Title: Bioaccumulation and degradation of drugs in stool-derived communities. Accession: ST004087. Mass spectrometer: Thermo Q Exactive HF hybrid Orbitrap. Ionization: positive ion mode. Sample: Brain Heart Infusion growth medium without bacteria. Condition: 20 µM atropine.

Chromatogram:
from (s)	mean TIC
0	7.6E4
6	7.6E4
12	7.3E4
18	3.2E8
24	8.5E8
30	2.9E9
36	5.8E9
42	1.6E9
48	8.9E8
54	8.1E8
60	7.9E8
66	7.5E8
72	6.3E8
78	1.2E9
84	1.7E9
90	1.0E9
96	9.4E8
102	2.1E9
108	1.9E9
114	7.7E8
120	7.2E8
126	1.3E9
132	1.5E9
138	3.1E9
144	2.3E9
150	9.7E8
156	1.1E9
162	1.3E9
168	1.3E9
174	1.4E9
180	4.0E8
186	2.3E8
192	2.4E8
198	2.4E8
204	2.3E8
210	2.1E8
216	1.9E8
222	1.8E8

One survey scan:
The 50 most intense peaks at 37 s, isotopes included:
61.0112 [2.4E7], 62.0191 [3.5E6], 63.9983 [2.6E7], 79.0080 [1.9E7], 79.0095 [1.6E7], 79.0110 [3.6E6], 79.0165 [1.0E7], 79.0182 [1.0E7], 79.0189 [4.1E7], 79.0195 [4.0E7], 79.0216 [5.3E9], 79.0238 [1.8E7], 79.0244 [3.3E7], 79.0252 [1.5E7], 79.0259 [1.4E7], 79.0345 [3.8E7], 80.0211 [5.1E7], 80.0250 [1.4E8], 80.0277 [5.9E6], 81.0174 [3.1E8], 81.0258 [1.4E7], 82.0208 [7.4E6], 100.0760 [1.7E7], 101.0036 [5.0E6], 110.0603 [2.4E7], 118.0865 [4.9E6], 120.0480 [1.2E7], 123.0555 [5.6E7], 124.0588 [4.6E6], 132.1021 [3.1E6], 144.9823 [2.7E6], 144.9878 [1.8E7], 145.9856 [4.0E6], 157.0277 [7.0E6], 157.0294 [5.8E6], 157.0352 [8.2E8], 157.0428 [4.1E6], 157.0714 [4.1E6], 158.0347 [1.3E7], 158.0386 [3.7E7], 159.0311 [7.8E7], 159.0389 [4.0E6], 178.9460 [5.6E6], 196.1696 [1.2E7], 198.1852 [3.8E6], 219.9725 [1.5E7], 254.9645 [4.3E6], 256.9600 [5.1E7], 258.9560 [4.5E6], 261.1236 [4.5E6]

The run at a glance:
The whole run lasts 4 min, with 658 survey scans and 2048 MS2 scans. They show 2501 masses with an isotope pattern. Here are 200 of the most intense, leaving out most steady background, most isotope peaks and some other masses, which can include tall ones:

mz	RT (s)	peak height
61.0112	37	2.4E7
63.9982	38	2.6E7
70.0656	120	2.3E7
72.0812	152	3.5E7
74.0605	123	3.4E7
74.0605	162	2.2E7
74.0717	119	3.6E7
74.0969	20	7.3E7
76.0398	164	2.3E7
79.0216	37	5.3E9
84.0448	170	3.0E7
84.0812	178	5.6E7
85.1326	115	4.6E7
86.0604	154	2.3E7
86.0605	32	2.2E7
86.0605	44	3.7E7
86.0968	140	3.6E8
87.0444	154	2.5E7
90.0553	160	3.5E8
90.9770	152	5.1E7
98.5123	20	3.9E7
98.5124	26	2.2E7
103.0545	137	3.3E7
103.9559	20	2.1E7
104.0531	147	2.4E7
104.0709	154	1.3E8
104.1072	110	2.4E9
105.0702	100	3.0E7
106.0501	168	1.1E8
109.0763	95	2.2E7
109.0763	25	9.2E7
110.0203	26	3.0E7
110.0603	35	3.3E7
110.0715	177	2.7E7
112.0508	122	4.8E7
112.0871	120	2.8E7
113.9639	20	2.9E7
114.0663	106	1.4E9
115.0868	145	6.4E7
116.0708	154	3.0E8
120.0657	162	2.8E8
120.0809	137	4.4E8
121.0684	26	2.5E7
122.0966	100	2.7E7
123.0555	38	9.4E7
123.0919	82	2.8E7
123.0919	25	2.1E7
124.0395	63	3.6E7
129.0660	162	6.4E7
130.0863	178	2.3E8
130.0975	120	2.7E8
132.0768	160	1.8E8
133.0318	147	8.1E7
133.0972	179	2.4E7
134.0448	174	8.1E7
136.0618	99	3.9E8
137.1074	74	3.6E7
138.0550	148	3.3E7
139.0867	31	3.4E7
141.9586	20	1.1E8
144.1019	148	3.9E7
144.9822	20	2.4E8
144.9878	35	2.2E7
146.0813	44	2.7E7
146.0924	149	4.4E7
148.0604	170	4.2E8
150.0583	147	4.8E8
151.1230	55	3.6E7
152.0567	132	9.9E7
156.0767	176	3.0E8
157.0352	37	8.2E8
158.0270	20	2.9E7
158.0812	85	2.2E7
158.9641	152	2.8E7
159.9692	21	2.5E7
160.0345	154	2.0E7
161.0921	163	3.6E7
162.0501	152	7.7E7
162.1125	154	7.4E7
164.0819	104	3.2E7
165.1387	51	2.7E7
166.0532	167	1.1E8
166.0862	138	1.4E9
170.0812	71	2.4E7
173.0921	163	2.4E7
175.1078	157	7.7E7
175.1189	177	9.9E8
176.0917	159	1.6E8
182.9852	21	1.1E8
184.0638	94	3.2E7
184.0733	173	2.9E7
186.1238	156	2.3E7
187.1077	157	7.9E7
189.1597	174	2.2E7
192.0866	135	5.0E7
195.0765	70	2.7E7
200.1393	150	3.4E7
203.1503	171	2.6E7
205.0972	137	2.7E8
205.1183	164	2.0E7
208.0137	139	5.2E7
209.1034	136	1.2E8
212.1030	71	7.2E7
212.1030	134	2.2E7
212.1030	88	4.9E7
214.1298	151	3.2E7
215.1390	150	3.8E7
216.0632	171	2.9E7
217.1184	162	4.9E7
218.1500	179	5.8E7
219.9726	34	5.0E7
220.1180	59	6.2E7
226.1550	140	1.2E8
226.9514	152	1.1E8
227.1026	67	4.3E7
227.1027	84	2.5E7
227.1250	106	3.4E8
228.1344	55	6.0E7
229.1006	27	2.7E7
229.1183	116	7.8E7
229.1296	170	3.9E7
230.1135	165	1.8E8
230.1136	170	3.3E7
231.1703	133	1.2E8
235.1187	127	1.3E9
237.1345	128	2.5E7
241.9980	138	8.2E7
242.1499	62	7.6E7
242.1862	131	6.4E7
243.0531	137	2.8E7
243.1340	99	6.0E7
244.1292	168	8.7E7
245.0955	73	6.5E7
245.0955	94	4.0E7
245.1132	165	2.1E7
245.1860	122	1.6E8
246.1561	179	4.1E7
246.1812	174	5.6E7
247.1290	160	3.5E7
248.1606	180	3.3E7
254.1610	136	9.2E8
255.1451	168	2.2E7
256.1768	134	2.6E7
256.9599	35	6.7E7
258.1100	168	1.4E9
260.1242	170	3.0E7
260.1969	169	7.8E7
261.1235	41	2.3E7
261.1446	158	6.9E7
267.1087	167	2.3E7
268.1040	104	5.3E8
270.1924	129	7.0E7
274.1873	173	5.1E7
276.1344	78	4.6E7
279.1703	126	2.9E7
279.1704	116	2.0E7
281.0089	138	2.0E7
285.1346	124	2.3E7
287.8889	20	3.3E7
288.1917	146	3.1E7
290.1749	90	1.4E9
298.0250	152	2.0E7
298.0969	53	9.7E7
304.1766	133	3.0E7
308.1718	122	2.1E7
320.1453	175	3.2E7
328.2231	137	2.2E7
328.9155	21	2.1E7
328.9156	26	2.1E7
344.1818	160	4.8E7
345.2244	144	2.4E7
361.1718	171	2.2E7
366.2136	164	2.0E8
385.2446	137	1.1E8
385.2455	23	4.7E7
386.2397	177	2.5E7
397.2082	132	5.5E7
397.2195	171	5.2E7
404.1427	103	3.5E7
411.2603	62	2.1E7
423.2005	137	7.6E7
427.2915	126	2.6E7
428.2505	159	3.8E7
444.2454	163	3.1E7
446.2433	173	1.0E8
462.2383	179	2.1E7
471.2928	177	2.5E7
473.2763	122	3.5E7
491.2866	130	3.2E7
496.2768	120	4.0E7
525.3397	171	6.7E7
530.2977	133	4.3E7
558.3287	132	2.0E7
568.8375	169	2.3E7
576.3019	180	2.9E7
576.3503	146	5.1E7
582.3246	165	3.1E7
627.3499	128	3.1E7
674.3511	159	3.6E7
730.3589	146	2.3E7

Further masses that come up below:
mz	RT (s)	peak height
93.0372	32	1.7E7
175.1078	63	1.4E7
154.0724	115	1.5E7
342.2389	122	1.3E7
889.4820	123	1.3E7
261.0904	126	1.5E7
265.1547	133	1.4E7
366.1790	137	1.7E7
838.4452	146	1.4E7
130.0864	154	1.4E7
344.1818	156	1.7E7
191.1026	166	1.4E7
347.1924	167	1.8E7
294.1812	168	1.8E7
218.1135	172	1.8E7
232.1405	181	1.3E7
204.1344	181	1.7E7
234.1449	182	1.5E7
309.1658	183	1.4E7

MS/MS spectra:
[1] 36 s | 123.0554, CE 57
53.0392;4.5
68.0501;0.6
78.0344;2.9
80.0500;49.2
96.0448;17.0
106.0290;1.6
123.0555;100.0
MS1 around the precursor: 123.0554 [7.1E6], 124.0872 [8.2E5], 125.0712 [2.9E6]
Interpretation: C6H6N2O, seen as [M+H]+. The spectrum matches Nicotinamide, NC(=O)c1cccnc1 (MSI level 2). Belongs to Organoheterocyclic compounds > Pyridines and derivatives.

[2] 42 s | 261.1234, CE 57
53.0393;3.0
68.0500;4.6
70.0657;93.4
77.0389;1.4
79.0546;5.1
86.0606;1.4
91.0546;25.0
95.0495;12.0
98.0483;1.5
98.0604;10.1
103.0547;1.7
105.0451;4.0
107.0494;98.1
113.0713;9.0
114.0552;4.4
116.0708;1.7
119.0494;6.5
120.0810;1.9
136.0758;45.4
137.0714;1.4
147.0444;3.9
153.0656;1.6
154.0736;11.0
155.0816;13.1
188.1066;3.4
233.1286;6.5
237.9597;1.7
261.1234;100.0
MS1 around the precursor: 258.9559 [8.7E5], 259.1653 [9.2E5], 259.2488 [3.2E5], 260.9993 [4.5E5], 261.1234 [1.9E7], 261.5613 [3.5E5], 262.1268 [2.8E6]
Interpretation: Fragment formulas: 155.0816 C7H11N2O2+, 136.0758 C8H10NO+, 107.0494 C7H7O+, 95.0495 C6H7O+, 91.0546 C7H7+, 70.0657 C4H8N+. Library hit: cyclo(tyrosyl-prolyl); C14H16N2O3; [M+H]+; O=C1C(Cc2ccc(O)cc2)N=C(O)C2CCCN12. (Organic acids and derivatives > Carboxylic acids and derivatives)

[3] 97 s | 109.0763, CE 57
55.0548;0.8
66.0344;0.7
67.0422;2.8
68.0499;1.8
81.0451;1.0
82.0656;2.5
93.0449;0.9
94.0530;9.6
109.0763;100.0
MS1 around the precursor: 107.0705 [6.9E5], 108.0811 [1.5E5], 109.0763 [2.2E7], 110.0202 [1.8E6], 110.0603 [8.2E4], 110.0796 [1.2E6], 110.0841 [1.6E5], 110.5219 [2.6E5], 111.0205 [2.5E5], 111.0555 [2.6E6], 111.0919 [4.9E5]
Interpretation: Fragments: 82.0656 C5H8N+, 68.0499 C4H6N+. C6H8N2, seen as [M+H]+. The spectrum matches 2-Ethylpyrazine, CCc1cnccn1 (MSI level 2). Isomers are not excluded. Belongs to Organoheterocyclic compounds > Diazines.

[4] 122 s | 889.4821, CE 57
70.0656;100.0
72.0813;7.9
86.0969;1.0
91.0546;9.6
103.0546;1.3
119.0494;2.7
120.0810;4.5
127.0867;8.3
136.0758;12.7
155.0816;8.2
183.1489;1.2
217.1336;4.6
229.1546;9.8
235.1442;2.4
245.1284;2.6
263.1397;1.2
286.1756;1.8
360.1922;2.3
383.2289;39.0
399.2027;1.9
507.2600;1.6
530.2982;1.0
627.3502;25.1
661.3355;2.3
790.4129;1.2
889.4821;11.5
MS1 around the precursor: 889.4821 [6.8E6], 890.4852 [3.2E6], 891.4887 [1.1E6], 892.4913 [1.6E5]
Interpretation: Fragment formulas: 136.0758 C8H10NO+, 70.0656 C4H8N+. Tentatively CCC(C)C(NC(=O)C1CCCN1C(=O)CNC(=O)C1CCCN1C(=O)C(Cc1ccccc1)NC(=O)C1CCCN1C(=O)C(Cc1ccc(O)cc1)NC(=O)C(N)C(C)C)C(=O)O or a related isomer (C46H64N8O10, [M+H]+). Confidence 0.52.
Candidates for C46H64N8O10 [M+H]+, with the chance of each: 0.23 CCC(C)C(NC(=O)C1CCCN1C(=O)CNC(=O)C1CCCN1C(=O)C(Cc1ccccc1)NC(=O)C1CCCN1C(=O)C(Cc1ccc(O)cc1)NC(=O)C(N)C(C)C)C(=O)O | 0.03 CCC(C)C(NC(=O)C1CCCN1C(=O)CNC(=O)C1CCCN1C(=O)C(Cc1ccccc1)NC(=O)C1CCCN1C(=O)C(NC(=O)C(N)Cc1ccc(O)cc1)C(C)C)C(=O)O (in silico) | 0.74 other

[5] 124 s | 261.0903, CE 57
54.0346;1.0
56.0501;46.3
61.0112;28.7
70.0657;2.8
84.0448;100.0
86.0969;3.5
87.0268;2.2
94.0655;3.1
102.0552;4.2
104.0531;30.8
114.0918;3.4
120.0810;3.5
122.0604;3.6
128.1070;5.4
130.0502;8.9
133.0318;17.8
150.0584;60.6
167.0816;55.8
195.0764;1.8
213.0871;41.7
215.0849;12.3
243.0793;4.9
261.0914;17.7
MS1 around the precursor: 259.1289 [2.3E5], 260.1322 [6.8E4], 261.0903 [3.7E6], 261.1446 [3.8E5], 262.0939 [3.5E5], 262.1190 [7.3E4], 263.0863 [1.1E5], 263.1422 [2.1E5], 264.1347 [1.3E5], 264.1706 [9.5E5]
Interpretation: Assigned ions: 150.0584 C5H12NO2S+, 84.0448 C4H6NO+. Tentative: PyroGlu-Met (C10H16N2O4S, [M+H]+), CSCCC(NC(=O)C1CCC(=O)N1)C(=O)O, or a close isomer. Compound class: Carboxylic acids and derivatives.

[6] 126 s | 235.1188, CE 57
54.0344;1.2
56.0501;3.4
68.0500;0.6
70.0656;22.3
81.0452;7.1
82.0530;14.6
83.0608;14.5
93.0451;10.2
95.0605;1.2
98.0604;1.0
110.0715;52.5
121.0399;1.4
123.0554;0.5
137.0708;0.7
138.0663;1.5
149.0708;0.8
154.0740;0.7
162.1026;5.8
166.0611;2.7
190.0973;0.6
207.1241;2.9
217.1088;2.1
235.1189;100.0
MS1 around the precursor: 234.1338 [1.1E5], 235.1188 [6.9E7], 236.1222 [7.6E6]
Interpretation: C11H14N4O2, seen as [M+H]+. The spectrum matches Cyclo(his-pro), O=C1NC(Cc2cnc[nH]2)C(=O)N2CCCC12 (MSI level 2). Belongs to Organic acids and derivatives > Carboxylic acids and derivatives.

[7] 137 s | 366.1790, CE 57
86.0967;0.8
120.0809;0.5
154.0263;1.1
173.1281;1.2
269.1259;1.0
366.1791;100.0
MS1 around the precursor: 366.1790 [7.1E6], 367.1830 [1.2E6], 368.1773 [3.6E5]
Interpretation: Tentatively Leu-Val-Pro, CC(C)CC(N)C(=O)NC(C(=O)N1CCCC1C(=O)O)C(C)C or a related isomer (C16H29N3O4, [M+K]+). Confidence 0.51. Likely class: Carboxylic acids and derivatives. Another ion of the same compound would help confirm this.

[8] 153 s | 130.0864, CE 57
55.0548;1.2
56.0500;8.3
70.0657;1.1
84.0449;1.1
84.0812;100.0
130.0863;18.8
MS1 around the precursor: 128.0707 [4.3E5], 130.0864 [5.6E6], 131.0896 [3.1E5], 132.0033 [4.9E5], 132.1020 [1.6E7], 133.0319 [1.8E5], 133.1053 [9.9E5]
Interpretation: Losses from the precursor: CH2O2 to 84.0812. Fragments: 84.0812 C5H10N+, 56.0500 C3H6N+. Tentatively Pipecolic acid, O=C(O)C1CCCCN1 (C6H11NO2, [M+H]+). Confidence 0.61. Likely class: Carboxylic acids and derivatives.
Candidates for C6H11NO2 [M+H]+, with the chance of each: 0.61 Pipecolic acid, O=C(O)C1CCCCN1 | 0.39 other

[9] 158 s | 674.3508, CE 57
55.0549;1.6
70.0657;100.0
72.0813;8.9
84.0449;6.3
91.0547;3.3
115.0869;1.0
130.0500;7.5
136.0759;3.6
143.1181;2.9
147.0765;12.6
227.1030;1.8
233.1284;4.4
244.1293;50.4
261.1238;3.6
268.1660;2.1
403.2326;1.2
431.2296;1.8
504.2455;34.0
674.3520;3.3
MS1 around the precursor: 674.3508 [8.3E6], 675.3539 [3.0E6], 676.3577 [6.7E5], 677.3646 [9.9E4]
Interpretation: Assigned ions: 504.2455 C24H34N5O7+, 244.1293 C10H18N3O4+, 70.0657 C4H8N+. Tentatively CC(N)C(=O)NC(C(=O)N1CCCC1C(=O)NC(Cc1ccc(O)cc1)C(=O)N1CCCC1C(=O)NC(CCC(N)=O)C(=O)O)C(C)C or a related isomer (C32H47N7O9, [M+H]+). Confidence 0.55. Likely class: Carboxylic acids and derivatives.

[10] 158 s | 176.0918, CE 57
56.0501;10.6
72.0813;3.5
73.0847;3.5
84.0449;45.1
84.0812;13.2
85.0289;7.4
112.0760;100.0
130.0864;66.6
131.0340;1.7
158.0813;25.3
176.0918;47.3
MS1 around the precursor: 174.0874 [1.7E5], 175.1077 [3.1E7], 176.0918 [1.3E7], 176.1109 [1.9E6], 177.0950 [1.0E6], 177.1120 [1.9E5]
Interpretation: [M+H]+ of C7H13NO4; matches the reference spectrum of CCNC(CCC(=O)O)C(=O)O.

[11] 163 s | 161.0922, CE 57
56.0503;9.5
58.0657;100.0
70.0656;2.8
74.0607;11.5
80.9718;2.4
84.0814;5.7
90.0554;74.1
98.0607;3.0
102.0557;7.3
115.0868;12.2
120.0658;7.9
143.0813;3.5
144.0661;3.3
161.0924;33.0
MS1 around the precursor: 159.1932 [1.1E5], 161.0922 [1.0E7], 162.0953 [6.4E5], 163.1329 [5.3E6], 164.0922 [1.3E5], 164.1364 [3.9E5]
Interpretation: Losses from the precursor: CH2O2 to 115.0868. Assigned ions: 90.0554 C3H8NO2+, 58.0657 C3H8N+. [M+H]+ of C6H12N2O3; probably alanyl-L-alanine, CC(N)C(=O)NC(C)C(=O)O or a near isomer. Confidence 0.71. Likely class: Carboxylic acids and derivatives.

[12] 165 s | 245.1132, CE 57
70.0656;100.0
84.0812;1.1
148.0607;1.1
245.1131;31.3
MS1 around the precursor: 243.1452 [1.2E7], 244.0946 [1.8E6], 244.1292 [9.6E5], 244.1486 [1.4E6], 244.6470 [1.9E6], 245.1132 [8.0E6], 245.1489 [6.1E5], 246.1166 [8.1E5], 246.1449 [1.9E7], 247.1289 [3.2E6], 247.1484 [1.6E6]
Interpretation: [M+H]+ of C10H16N2O5; probably Prolylglutamic acid, O=C(O)CCC(NC(=O)C1CCCN1)C(=O)O or a near isomer. Confidence 0.75.

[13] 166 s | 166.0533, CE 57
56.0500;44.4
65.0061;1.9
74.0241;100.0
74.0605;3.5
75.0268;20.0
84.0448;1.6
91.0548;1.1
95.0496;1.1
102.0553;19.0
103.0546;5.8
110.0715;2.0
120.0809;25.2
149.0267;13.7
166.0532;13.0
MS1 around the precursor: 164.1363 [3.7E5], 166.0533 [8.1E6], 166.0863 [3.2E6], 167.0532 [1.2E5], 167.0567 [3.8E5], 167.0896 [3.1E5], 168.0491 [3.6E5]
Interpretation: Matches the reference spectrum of Methionine sulfoxide. Formula C5H11NO3S, ion [M+H]+, structure CS(=O)CCC(N)C(=O)O. A positional isomer or stereoisomer could give the same spectrum.

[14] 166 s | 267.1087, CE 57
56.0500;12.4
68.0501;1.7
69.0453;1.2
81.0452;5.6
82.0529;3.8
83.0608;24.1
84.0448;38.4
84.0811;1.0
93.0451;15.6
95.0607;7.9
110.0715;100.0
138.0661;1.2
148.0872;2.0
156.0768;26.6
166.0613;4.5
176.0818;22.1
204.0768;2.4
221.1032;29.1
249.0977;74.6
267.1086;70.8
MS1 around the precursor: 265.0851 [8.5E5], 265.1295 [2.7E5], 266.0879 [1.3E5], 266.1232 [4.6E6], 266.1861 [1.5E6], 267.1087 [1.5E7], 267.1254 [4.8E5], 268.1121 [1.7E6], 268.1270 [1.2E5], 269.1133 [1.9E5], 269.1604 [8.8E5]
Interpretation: Losses from the precursor: H2O to 249.0977, CH2O2 to 221.1032. Assigned ions: 110.0715 C5H8N3+, 84.0448 C4H6NO+. Tentatively O=C1CCC(C(=O)NC(Cc2cnc[nH]2)C(=O)O)N1 or a related isomer (C11H14N4O4, [M+H]+). Confidence 0.62.

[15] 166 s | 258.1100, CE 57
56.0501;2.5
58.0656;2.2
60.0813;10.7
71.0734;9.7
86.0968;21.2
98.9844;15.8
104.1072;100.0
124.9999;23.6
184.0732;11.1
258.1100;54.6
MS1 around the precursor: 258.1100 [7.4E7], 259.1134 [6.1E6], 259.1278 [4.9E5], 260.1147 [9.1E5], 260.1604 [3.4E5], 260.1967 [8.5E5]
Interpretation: Losses: C3H6O2 (methyl acetate or propionic acid) to 184.0732. Characteristic ions: 184.0732 phosphocholine head group, 104.1072 choline, 60.0813 protonated trimethylamine. Level 2: Glycero-3-phosphocholine | C8H20NO6P | [M+H]+ | C[N+](C)(C)CCOP(=O)([O-])OCC(O)CO

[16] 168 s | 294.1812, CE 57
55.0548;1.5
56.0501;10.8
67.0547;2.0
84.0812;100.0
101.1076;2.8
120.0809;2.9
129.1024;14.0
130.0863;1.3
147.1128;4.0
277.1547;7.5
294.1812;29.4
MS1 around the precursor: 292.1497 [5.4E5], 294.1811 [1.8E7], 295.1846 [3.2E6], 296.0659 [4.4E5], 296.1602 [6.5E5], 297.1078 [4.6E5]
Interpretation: Assigned ions: 129.1024 C6H13N2O+, 84.0812 C5H10N+. Tentatively Lysylphenylalanine, NCCCCC(N)C(=O)NC(Cc1ccccc1)C(=O)O or a related isomer (C15H23N3O3, [M+H]+). Confidence 0.59. Likely class: Carboxylic acids and derivatives.

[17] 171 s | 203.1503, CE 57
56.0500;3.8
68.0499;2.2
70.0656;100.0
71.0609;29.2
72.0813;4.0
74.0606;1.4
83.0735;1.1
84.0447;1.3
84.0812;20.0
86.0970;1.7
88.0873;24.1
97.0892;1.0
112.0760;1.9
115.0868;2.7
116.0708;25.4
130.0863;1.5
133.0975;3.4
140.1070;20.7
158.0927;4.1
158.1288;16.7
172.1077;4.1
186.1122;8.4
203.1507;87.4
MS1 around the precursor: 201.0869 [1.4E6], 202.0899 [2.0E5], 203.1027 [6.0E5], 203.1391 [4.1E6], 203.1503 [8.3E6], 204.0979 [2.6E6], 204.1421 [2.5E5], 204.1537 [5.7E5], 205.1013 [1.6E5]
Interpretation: Losses from the precursor: CH3NO to 158.1288. Assigned product ions: 116.0708 C5H10NO2+, 88.0873 C3H10N3+, 71.0609 C3H7N2+, 70.0656 C4H8N+. Tentatively Symmetric dimethylarginine, CN=C(NC)NCCCC(N)C(=O)O (C8H18N4O2, [M+H]+). Confidence 0.63. Likely class: Carboxylic acids and derivatives.
Candidates for C8H18N4O2 [M+H]+, with the chance of each: 0.63 Symmetric dimethylarginine, CN=C(NC)NCCCC(N)C(=O)O | 0.03 N,N-dimethylarginine, [H]N=C(NCCCC(N)C(=O)O)N(C)C | 0.34 other

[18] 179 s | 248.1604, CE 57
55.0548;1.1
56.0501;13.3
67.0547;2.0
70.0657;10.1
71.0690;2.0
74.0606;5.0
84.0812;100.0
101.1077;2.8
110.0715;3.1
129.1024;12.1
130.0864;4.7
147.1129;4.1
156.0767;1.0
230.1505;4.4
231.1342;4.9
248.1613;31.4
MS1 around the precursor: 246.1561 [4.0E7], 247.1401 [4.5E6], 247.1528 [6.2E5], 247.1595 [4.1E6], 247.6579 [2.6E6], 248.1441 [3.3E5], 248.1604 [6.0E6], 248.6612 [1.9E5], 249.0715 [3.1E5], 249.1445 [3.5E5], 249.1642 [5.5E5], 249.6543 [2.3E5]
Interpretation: [M+H]+ of C10H21N3O4; probably Thr-Lys, CC(O)C(N)C(=O)NC(CCCCN)C(=O)O or a near isomer. Confidence 0.72.

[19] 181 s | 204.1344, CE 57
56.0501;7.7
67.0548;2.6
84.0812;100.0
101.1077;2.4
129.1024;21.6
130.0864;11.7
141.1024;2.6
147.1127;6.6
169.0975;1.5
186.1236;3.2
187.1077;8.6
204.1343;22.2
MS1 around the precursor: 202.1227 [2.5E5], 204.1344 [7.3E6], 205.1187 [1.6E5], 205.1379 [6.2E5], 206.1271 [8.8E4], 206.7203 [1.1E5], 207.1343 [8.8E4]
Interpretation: Losses from the precursor: C2H5NO2 to 129.1024. Peaks explained: 187.1077 C8H15N2O3+, 130.0864 C6H12NO2+, 129.1024 C6H13N2O+, 84.0812 C5H10N+. Tentatively GK dipeptide, NCCCCC(NC(=O)CN)C(=O)O or a related isomer (C8H17N3O3, [M+H]+). Confidence 0.52. Likely class: Carboxylic acids and derivatives.

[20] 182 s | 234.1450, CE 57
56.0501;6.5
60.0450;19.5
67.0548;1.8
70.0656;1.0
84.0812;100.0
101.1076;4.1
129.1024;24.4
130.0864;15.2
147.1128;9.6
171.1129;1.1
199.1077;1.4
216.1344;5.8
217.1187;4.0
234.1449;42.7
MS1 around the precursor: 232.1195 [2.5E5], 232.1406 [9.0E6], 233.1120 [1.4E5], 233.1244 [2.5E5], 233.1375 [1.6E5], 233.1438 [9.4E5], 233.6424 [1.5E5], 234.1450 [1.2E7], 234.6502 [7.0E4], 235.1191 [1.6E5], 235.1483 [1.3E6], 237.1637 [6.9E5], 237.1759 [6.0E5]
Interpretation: Assigned product ions: 129.1024 C6H13N2O+, 84.0812 C5H10N+. [M+H]+ of C9H19N3O4; probably Seryl-lysine, NCCCCC(NC(=O)C(N)CO)C(=O)O or a near isomer. Confidence 0.78. Likely class: Carboxylic acids and derivatives.

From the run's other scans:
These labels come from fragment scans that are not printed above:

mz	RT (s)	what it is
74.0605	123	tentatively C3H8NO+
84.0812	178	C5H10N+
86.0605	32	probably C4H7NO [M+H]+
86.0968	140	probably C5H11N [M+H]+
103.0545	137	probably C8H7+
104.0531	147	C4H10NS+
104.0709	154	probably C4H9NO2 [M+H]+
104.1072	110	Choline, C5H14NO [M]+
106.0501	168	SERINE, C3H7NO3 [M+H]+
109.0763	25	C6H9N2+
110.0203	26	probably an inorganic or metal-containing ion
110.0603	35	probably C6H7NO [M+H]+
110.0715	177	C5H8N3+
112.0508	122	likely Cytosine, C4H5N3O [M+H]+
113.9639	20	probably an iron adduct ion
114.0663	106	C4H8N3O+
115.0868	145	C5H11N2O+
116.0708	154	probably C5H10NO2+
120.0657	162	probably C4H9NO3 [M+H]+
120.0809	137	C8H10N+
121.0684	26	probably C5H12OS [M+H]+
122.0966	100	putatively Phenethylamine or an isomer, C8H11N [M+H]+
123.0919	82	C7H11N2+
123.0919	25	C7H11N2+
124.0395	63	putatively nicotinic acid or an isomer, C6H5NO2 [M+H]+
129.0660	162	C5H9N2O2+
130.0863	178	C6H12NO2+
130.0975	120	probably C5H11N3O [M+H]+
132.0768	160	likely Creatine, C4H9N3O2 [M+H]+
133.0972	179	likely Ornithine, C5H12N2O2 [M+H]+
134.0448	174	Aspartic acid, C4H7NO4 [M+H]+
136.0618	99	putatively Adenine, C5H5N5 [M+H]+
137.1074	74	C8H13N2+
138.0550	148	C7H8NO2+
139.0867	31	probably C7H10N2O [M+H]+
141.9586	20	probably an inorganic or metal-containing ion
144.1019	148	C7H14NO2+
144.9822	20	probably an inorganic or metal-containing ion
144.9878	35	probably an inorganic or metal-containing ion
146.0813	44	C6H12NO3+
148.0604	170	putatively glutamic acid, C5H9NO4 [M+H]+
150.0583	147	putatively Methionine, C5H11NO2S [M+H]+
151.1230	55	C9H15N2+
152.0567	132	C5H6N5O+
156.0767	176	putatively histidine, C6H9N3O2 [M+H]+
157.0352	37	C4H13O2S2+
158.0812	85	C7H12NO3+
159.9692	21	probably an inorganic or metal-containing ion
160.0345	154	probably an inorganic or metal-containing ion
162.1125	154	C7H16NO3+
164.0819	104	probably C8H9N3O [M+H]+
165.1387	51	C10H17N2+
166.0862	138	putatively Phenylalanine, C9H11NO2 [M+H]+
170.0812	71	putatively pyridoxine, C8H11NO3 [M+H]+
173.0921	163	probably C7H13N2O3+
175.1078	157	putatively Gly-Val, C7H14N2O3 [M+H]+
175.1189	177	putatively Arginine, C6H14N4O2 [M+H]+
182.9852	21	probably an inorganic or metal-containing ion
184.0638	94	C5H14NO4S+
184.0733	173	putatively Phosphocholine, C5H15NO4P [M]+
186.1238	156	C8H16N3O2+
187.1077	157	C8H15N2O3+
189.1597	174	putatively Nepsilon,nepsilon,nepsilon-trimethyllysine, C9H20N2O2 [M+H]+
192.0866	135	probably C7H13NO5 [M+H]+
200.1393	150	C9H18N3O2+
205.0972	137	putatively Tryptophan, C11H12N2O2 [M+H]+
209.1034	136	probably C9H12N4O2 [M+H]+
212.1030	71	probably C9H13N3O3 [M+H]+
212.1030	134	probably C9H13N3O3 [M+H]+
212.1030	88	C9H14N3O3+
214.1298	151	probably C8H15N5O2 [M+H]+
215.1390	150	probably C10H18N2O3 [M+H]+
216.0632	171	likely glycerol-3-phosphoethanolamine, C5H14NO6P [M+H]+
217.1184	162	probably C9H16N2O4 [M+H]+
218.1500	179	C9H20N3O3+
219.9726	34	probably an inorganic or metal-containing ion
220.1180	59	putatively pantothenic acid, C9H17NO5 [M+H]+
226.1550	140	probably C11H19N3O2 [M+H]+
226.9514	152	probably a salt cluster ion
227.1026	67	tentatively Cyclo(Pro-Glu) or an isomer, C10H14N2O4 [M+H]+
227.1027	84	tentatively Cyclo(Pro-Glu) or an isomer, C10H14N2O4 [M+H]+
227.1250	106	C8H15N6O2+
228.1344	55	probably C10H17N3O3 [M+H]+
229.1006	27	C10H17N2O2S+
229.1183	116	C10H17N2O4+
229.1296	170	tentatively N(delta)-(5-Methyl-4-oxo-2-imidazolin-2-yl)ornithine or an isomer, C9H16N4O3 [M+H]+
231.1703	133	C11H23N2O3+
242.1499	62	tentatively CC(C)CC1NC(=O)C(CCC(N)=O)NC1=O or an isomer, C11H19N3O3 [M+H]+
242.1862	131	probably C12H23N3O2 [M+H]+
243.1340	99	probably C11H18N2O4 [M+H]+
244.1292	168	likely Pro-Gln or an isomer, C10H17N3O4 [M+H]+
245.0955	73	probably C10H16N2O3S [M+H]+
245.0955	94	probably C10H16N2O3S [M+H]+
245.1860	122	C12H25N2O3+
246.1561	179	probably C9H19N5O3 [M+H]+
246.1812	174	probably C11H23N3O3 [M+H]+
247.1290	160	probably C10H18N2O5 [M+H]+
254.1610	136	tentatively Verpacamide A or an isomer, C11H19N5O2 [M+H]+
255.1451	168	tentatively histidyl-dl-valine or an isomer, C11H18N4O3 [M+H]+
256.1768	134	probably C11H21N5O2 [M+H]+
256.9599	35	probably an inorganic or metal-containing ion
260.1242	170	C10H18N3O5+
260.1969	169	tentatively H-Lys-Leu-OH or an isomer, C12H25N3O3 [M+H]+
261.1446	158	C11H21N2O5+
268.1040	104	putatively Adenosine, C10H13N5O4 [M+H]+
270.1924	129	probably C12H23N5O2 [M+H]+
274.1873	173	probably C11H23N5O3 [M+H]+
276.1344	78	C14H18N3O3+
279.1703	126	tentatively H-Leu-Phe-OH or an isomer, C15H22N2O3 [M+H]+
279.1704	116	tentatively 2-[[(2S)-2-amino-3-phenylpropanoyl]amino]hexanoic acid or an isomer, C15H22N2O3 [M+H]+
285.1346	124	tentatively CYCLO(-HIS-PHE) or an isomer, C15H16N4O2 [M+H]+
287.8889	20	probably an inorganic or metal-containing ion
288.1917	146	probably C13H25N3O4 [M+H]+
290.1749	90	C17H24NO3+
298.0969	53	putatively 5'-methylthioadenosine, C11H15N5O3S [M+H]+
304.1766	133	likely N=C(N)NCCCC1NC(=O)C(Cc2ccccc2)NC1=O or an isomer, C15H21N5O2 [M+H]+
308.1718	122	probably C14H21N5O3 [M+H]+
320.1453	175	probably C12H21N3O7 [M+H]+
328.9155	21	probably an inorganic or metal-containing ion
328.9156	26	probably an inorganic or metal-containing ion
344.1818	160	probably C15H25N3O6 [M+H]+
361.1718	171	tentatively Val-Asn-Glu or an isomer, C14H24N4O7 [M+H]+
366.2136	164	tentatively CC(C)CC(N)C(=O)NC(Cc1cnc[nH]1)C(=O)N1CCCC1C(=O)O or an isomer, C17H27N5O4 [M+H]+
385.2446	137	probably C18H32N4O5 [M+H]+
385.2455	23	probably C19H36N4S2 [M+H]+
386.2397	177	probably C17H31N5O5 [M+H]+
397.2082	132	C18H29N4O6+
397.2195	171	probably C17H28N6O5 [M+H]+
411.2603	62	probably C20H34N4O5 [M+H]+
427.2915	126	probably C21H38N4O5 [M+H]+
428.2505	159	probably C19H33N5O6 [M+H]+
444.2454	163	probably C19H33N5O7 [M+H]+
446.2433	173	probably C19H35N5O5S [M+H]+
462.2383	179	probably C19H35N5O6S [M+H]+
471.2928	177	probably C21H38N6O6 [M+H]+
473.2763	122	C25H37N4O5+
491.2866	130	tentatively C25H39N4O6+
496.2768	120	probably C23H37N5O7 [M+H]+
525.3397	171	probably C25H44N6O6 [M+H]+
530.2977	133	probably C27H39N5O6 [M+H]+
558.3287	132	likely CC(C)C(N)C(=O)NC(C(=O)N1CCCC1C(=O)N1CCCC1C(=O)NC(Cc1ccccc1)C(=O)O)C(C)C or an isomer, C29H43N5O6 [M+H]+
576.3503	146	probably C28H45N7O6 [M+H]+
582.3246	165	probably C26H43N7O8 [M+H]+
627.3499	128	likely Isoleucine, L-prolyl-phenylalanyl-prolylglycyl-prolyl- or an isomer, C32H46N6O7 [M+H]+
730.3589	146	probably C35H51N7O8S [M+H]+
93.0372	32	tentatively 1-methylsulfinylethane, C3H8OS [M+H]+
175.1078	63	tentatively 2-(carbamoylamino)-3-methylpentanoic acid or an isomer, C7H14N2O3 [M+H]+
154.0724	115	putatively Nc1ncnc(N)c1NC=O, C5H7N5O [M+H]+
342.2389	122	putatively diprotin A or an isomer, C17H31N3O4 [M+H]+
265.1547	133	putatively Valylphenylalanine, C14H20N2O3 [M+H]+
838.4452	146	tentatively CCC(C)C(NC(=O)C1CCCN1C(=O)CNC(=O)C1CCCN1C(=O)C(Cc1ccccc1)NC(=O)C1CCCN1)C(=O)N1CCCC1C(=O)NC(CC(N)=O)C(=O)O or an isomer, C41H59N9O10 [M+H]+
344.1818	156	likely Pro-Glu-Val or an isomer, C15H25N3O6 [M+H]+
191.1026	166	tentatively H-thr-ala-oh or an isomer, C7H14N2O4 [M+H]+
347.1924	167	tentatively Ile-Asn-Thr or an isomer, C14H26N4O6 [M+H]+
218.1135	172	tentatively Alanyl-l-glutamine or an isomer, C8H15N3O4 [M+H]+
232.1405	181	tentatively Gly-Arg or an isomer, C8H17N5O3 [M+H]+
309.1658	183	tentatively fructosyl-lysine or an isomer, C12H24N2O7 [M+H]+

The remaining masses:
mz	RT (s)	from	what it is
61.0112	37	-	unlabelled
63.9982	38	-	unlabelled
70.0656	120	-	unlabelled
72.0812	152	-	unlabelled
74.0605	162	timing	probably an in-source fragment of the molecule that gives 161.0921 (likely alanyl-L-alanine or an isomer)
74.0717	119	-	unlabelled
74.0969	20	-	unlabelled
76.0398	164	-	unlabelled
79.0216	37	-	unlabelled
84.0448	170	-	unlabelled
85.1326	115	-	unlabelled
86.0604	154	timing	probably [M+H-H2O]+ of the molecule that gives 104.0709 (C4H9NO2)
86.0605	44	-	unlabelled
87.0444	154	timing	probably [M+H-NH3]+ of the molecule that gives 104.0709 (C4H9NO2)
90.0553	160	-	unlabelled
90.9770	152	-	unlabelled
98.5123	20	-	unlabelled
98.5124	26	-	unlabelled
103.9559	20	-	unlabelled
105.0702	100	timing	probably [M+H-NH3]+ of the molecule that gives 122.0966 (putatively Phenethylamine or an isomer)
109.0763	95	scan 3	putatively 2-Ethylpyrazine, C6H8N2 [M+H]+
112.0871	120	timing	probably [M+H-H2O]+ of the molecule that gives 130.0975 (C5H11N3O)
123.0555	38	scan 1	putatively Nicotinamide, C6H6N2O [M+H]+
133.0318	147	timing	probably [M+H-NH3]+ of the molecule that gives 150.0583 (putatively Methionine)
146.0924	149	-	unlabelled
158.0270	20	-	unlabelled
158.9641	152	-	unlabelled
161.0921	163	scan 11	likely alanyl-L-alanine or an isomer, C6H12N2O3 [M+H]+
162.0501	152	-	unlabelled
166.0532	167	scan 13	putatively Methionine sulfoxide, C5H11NO3S [M+H]+
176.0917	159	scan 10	putatively CCNC(CCC(=O)O)C(=O)O, C7H13NO4 [M+H]+
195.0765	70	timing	probably [M+H-NH3]+ of the molecule that gives 212.1030 (C9H13N3O3)
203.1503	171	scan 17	tentatively Symmetric dimethylarginine, C8H18N4O2 [M+H]+
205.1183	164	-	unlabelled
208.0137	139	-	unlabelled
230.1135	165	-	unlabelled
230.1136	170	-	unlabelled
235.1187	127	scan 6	putatively Cyclo(his-pro), C11H14N4O2 [M+H]+
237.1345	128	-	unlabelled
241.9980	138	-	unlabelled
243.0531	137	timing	probably [M+K]+ of the molecule that gives 205.0972 (putatively Tryptophan)
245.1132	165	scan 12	likely Prolylglutamic acid or an isomer, C10H16N2O5 [M+H]+
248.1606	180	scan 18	likely Thr-Lys or an isomer, C10H21N3O4 [M+H]+
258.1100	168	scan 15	putatively Glycero-3-phosphocholine, C8H20NO6P [M+H]+
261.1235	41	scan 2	putatively cyclo(tyrosyl-prolyl), C14H16N2O3 [M+H]+
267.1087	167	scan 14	tentatively O=C1CCC(C(=O)NC(Cc2cnc[nH]2)C(=O)O)N1 or an isomer, C11H14N4O4 [M+H]+
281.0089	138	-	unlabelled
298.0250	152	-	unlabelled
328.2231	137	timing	probably [M+H]+ of the molecule that gives 366.1790 (tentatively Leu-Val-Pro or an isomer)
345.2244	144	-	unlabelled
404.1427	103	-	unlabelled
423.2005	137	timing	probably [M+K]+ of the molecule that gives 385.2446 (C18H32N4O5)
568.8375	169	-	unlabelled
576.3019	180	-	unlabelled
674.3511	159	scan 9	tentatively CC(N)C(=O)NC(C(=O)N1CCCC1C(=O)NC(Cc1ccc(O)cc1)C(=O)N1CCCC1C(=O)NC(CCC(N)=O)C(=O)O)C(C)C or an isomer, C32H47N7O9 [M+H]+
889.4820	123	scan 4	tentatively CCC(C)C(NC(=O)C1CCCN1C(=O)CNC(=O)C1CCCN1C(=O)C(Cc1ccccc1)NC(=O)C1CCCN1C(=O)C(Cc1ccc(O)cc1)NC(=O)C(N)C(C)C)C(=O)O or an isomer, C46H64N8O10 [M+H]+
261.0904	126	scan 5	tentatively PyroGlu-Met or an isomer, C10H16N2O4S [M+H]+
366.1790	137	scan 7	tentatively Leu-Val-Pro or an isomer, C16H29N3O4 [M+K]+
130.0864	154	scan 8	tentatively Pipecolic acid, C6H11NO2 [M+H]+
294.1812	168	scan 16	tentatively Lysylphenylalanine or an isomer, C15H23N3O3 [M+H]+
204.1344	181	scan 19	tentatively GK dipeptide or an isomer, C8H17N3O3 [M+H]+
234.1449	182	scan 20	likely Seryl-lysine or an isomer, C9H19N3O4 [M+H]+

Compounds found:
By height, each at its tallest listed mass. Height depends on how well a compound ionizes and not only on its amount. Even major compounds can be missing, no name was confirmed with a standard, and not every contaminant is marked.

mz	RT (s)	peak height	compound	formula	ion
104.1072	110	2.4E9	Choline	C5H14NO	[M]+
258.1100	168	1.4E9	putatively Glycero-3-phosphocholine	C8H20NO6P	[M+H]+
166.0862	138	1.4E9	putatively Phenylalanine	C9H11NO2	[M+H]+
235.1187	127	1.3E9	putatively Cyclo(his-pro)	C11H14N4O2	[M+H]+
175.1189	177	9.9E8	putatively Arginine	C6H14N4O2	[M+H]+
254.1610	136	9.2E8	tentatively Verpacamide A or an isomer	C11H19N5O2	[M+H]+
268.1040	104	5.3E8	putatively Adenosine	C10H13N5O4	[M+H]+
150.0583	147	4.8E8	putatively Methionine	C5H11NO2S	[M+H]+
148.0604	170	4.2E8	putatively glutamic acid	C5H9NO4	[M+H]+
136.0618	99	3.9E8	putatively Adenine	C5H5N5	[M+H]+
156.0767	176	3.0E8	putatively histidine	C6H9N3O2	[M+H]+
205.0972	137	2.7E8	putatively Tryptophan	C11H12N2O2	[M+H]+
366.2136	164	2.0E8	tentatively CC(C)CC(N)C(=O)NC(Cc1cnc[nH]1)C(=O)N1CCCC1C(=O)O or an isomer	C17H27N5O4	[M+H]+
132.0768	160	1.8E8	likely Creatine	C4H9N3O2	[M+H]+
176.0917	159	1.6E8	putatively CCNC(CCC(=O)O)C(=O)O	C7H13NO4	[M+H]+
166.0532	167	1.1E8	putatively Methionine sulfoxide	C5H11NO3S	[M+H]+
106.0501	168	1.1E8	SERINE	C3H7NO3	[M+H]+
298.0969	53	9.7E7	putatively 5'-methylthioadenosine	C11H15N5O3S	[M+H]+
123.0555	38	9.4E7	putatively Nicotinamide	C6H6N2O	[M+H]+
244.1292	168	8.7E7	likely Pro-Gln or an isomer	C10H17N3O4	[M+H]+
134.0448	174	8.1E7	Aspartic acid	C4H7NO4	[M+H]+
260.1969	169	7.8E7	tentatively H-Lys-Leu-OH or an isomer	C12H25N3O3	[M+H]+
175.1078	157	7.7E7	putatively Gly-Val	C7H14N2O3	[M+H]+
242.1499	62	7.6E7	tentatively CC(C)CC1NC(=O)C(CCC(N)=O)NC1=O or an isomer	C11H19N3O3	[M+H]+
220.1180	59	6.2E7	putatively pantothenic acid	C9H17NO5	[M+H]+
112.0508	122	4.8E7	likely Cytosine	C4H5N3O	[M+H]+
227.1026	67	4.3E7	tentatively Cyclo(Pro-Glu) or an isomer	C10H14N2O4	[M+H]+
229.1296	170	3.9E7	tentatively N(delta)-(5-Methyl-4-oxo-2-imidazolin-2-yl)ornithine or an isomer	C9H16N4O3	[M+H]+
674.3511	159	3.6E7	tentatively CC(N)C(=O)NC(C(=O)N1CCCC1C(=O)NC(Cc1ccc(O)cc1)C(=O)N1CCCC1C(=O)NC(CCC(N)=O)C(=O)O)C(C)C or an isomer	C32H47N7O9	[M+H]+
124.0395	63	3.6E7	putatively nicotinic acid or an isomer	C6H5NO2	[M+H]+
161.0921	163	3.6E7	likely alanyl-L-alanine or an isomer	C6H12N2O3	[M+H]+
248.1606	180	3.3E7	likely Thr-Lys or an isomer	C10H21N3O4	[M+H]+
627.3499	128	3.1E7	likely Isoleucine, L-prolyl-phenylalanyl-prolylglycyl-prolyl- or an isomer	C32H46N6O7	[M+H]+
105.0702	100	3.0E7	putatively Phenethylamine or an isomer	C8H11N	probably [M+H-NH3]+
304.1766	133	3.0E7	likely N=C(N)NCCCC1NC(=O)C(Cc2ccccc2)NC1=O or an isomer	C15H21N5O2	[M+H]+
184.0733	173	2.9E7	putatively Phosphocholine	C5H15NO4P	[M]+
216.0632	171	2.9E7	likely glycerol-3-phosphoethanolamine	C5H14NO6P	[M+H]+
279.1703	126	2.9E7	tentatively H-Leu-Phe-OH or an isomer	C15H22N2O3	[M+H]+
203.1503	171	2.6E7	tentatively Symmetric dimethylarginine	C8H18N4O2	[M+H]+
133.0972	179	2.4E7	likely Ornithine	C5H12N2O2	[M+H]+
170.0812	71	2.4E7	putatively pyridoxine	C8H11NO3	[M+H]+
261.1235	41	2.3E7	putatively cyclo(tyrosyl-prolyl)	C14H16N2O3	[M+H]+
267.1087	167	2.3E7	tentatively O=C1CCC(C(=O)NC(Cc2cnc[nH]2)C(=O)O)N1 or an isomer	C11H14N4O4	[M+H]+
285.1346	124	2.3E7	tentatively CYCLO(-HIS-PHE) or an isomer	C15H16N4O2	[M+H]+
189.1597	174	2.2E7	putatively Nepsilon,nepsilon,nepsilon-trimethyllysine	C9H20N2O2	[M+H]+
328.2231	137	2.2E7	tentatively Leu-Val-Pro or an isomer	C16H29N3O4	probably [M+H]+
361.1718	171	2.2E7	tentatively Val-Asn-Glu or an isomer	C14H24N4O7	[M+H]+
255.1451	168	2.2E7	tentatively histidyl-dl-valine or an isomer	C11H18N4O3	[M+H]+
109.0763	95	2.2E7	putatively 2-Ethylpyrazine	C6H8N2	[M+H]+
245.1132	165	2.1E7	likely Prolylglutamic acid or an isomer	C10H16N2O5	[M+H]+
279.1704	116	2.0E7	tentatively 2-[[(2S)-2-amino-3-phenylpropanoyl]amino]hexanoic acid or an isomer	C15H22N2O3	[M+H]+
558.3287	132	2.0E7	likely CC(C)C(N)C(=O)NC(C(=O)N1CCCC1C(=O)N1CCCC1C(=O)NC(Cc1ccccc1)C(=O)O)C(C)C or an isomer	C29H43N5O6	[M+H]+
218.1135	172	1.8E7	tentatively Alanyl-l-glutamine or an isomer	C8H15N3O4	[M+H]+
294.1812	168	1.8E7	tentatively Lysylphenylalanine or an isomer	C15H23N3O3	[M+H]+
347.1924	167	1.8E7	tentatively Ile-Asn-Thr or an isomer	C14H26N4O6	[M+H]+
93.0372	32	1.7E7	tentatively 1-methylsulfinylethane	C3H8OS	[M+H]+
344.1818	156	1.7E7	likely Pro-Glu-Val or an isomer	C15H25N3O6	[M+H]+
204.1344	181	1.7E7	tentatively GK dipeptide or an isomer	C8H17N3O3	[M+H]+
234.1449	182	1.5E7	likely Seryl-lysine or an isomer	C9H19N3O4	[M+H]+
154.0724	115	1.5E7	putatively Nc1ncnc(N)c1NC=O	C5H7N5O	[M+H]+
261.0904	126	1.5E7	tentatively PyroGlu-Met or an isomer	C10H16N2O4S	[M+H]+
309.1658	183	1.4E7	tentatively fructosyl-lysine or an isomer	C12H24N2O7	[M+H]+
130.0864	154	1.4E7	tentatively Pipecolic acid	C6H11NO2	[M+H]+
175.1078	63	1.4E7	tentatively 2-(carbamoylamino)-3-methylpentanoic acid or an isomer	C7H14N2O3	[M+H]+
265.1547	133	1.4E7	putatively Valylphenylalanine	C14H20N2O3	[M+H]+
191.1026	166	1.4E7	tentatively H-thr-ala-oh or an isomer	C7H14N2O4	[M+H]+
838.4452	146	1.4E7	tentatively CCC(C)C(NC(=O)C1CCCN1C(=O)CNC(=O)C1CCCN1C(=O)C(Cc1ccccc1)NC(=O)C1CCCN1)C(=O)N1CCCC1C(=O)NC(CC(N)=O)C(=O)O or an isomer	C41H59N9O10	[M+H]+
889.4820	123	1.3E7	tentatively CCC(C)C(NC(=O)C1CCCN1C(=O)CNC(=O)C1CCCN1C(=O)C(Cc1ccccc1)NC(=O)C1CCCN1C(=O)C(Cc1ccc(O)cc1)NC(=O)C(N)C(C)C)C(=O)O or an isomer	C46H64N8O10	[M+H]+
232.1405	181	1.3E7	tentatively Gly-Arg or an isomer	C8H17N5O3	[M+H]+
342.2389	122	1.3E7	putatively diprotin A or an isomer	C17H31N3O4	[M+H]+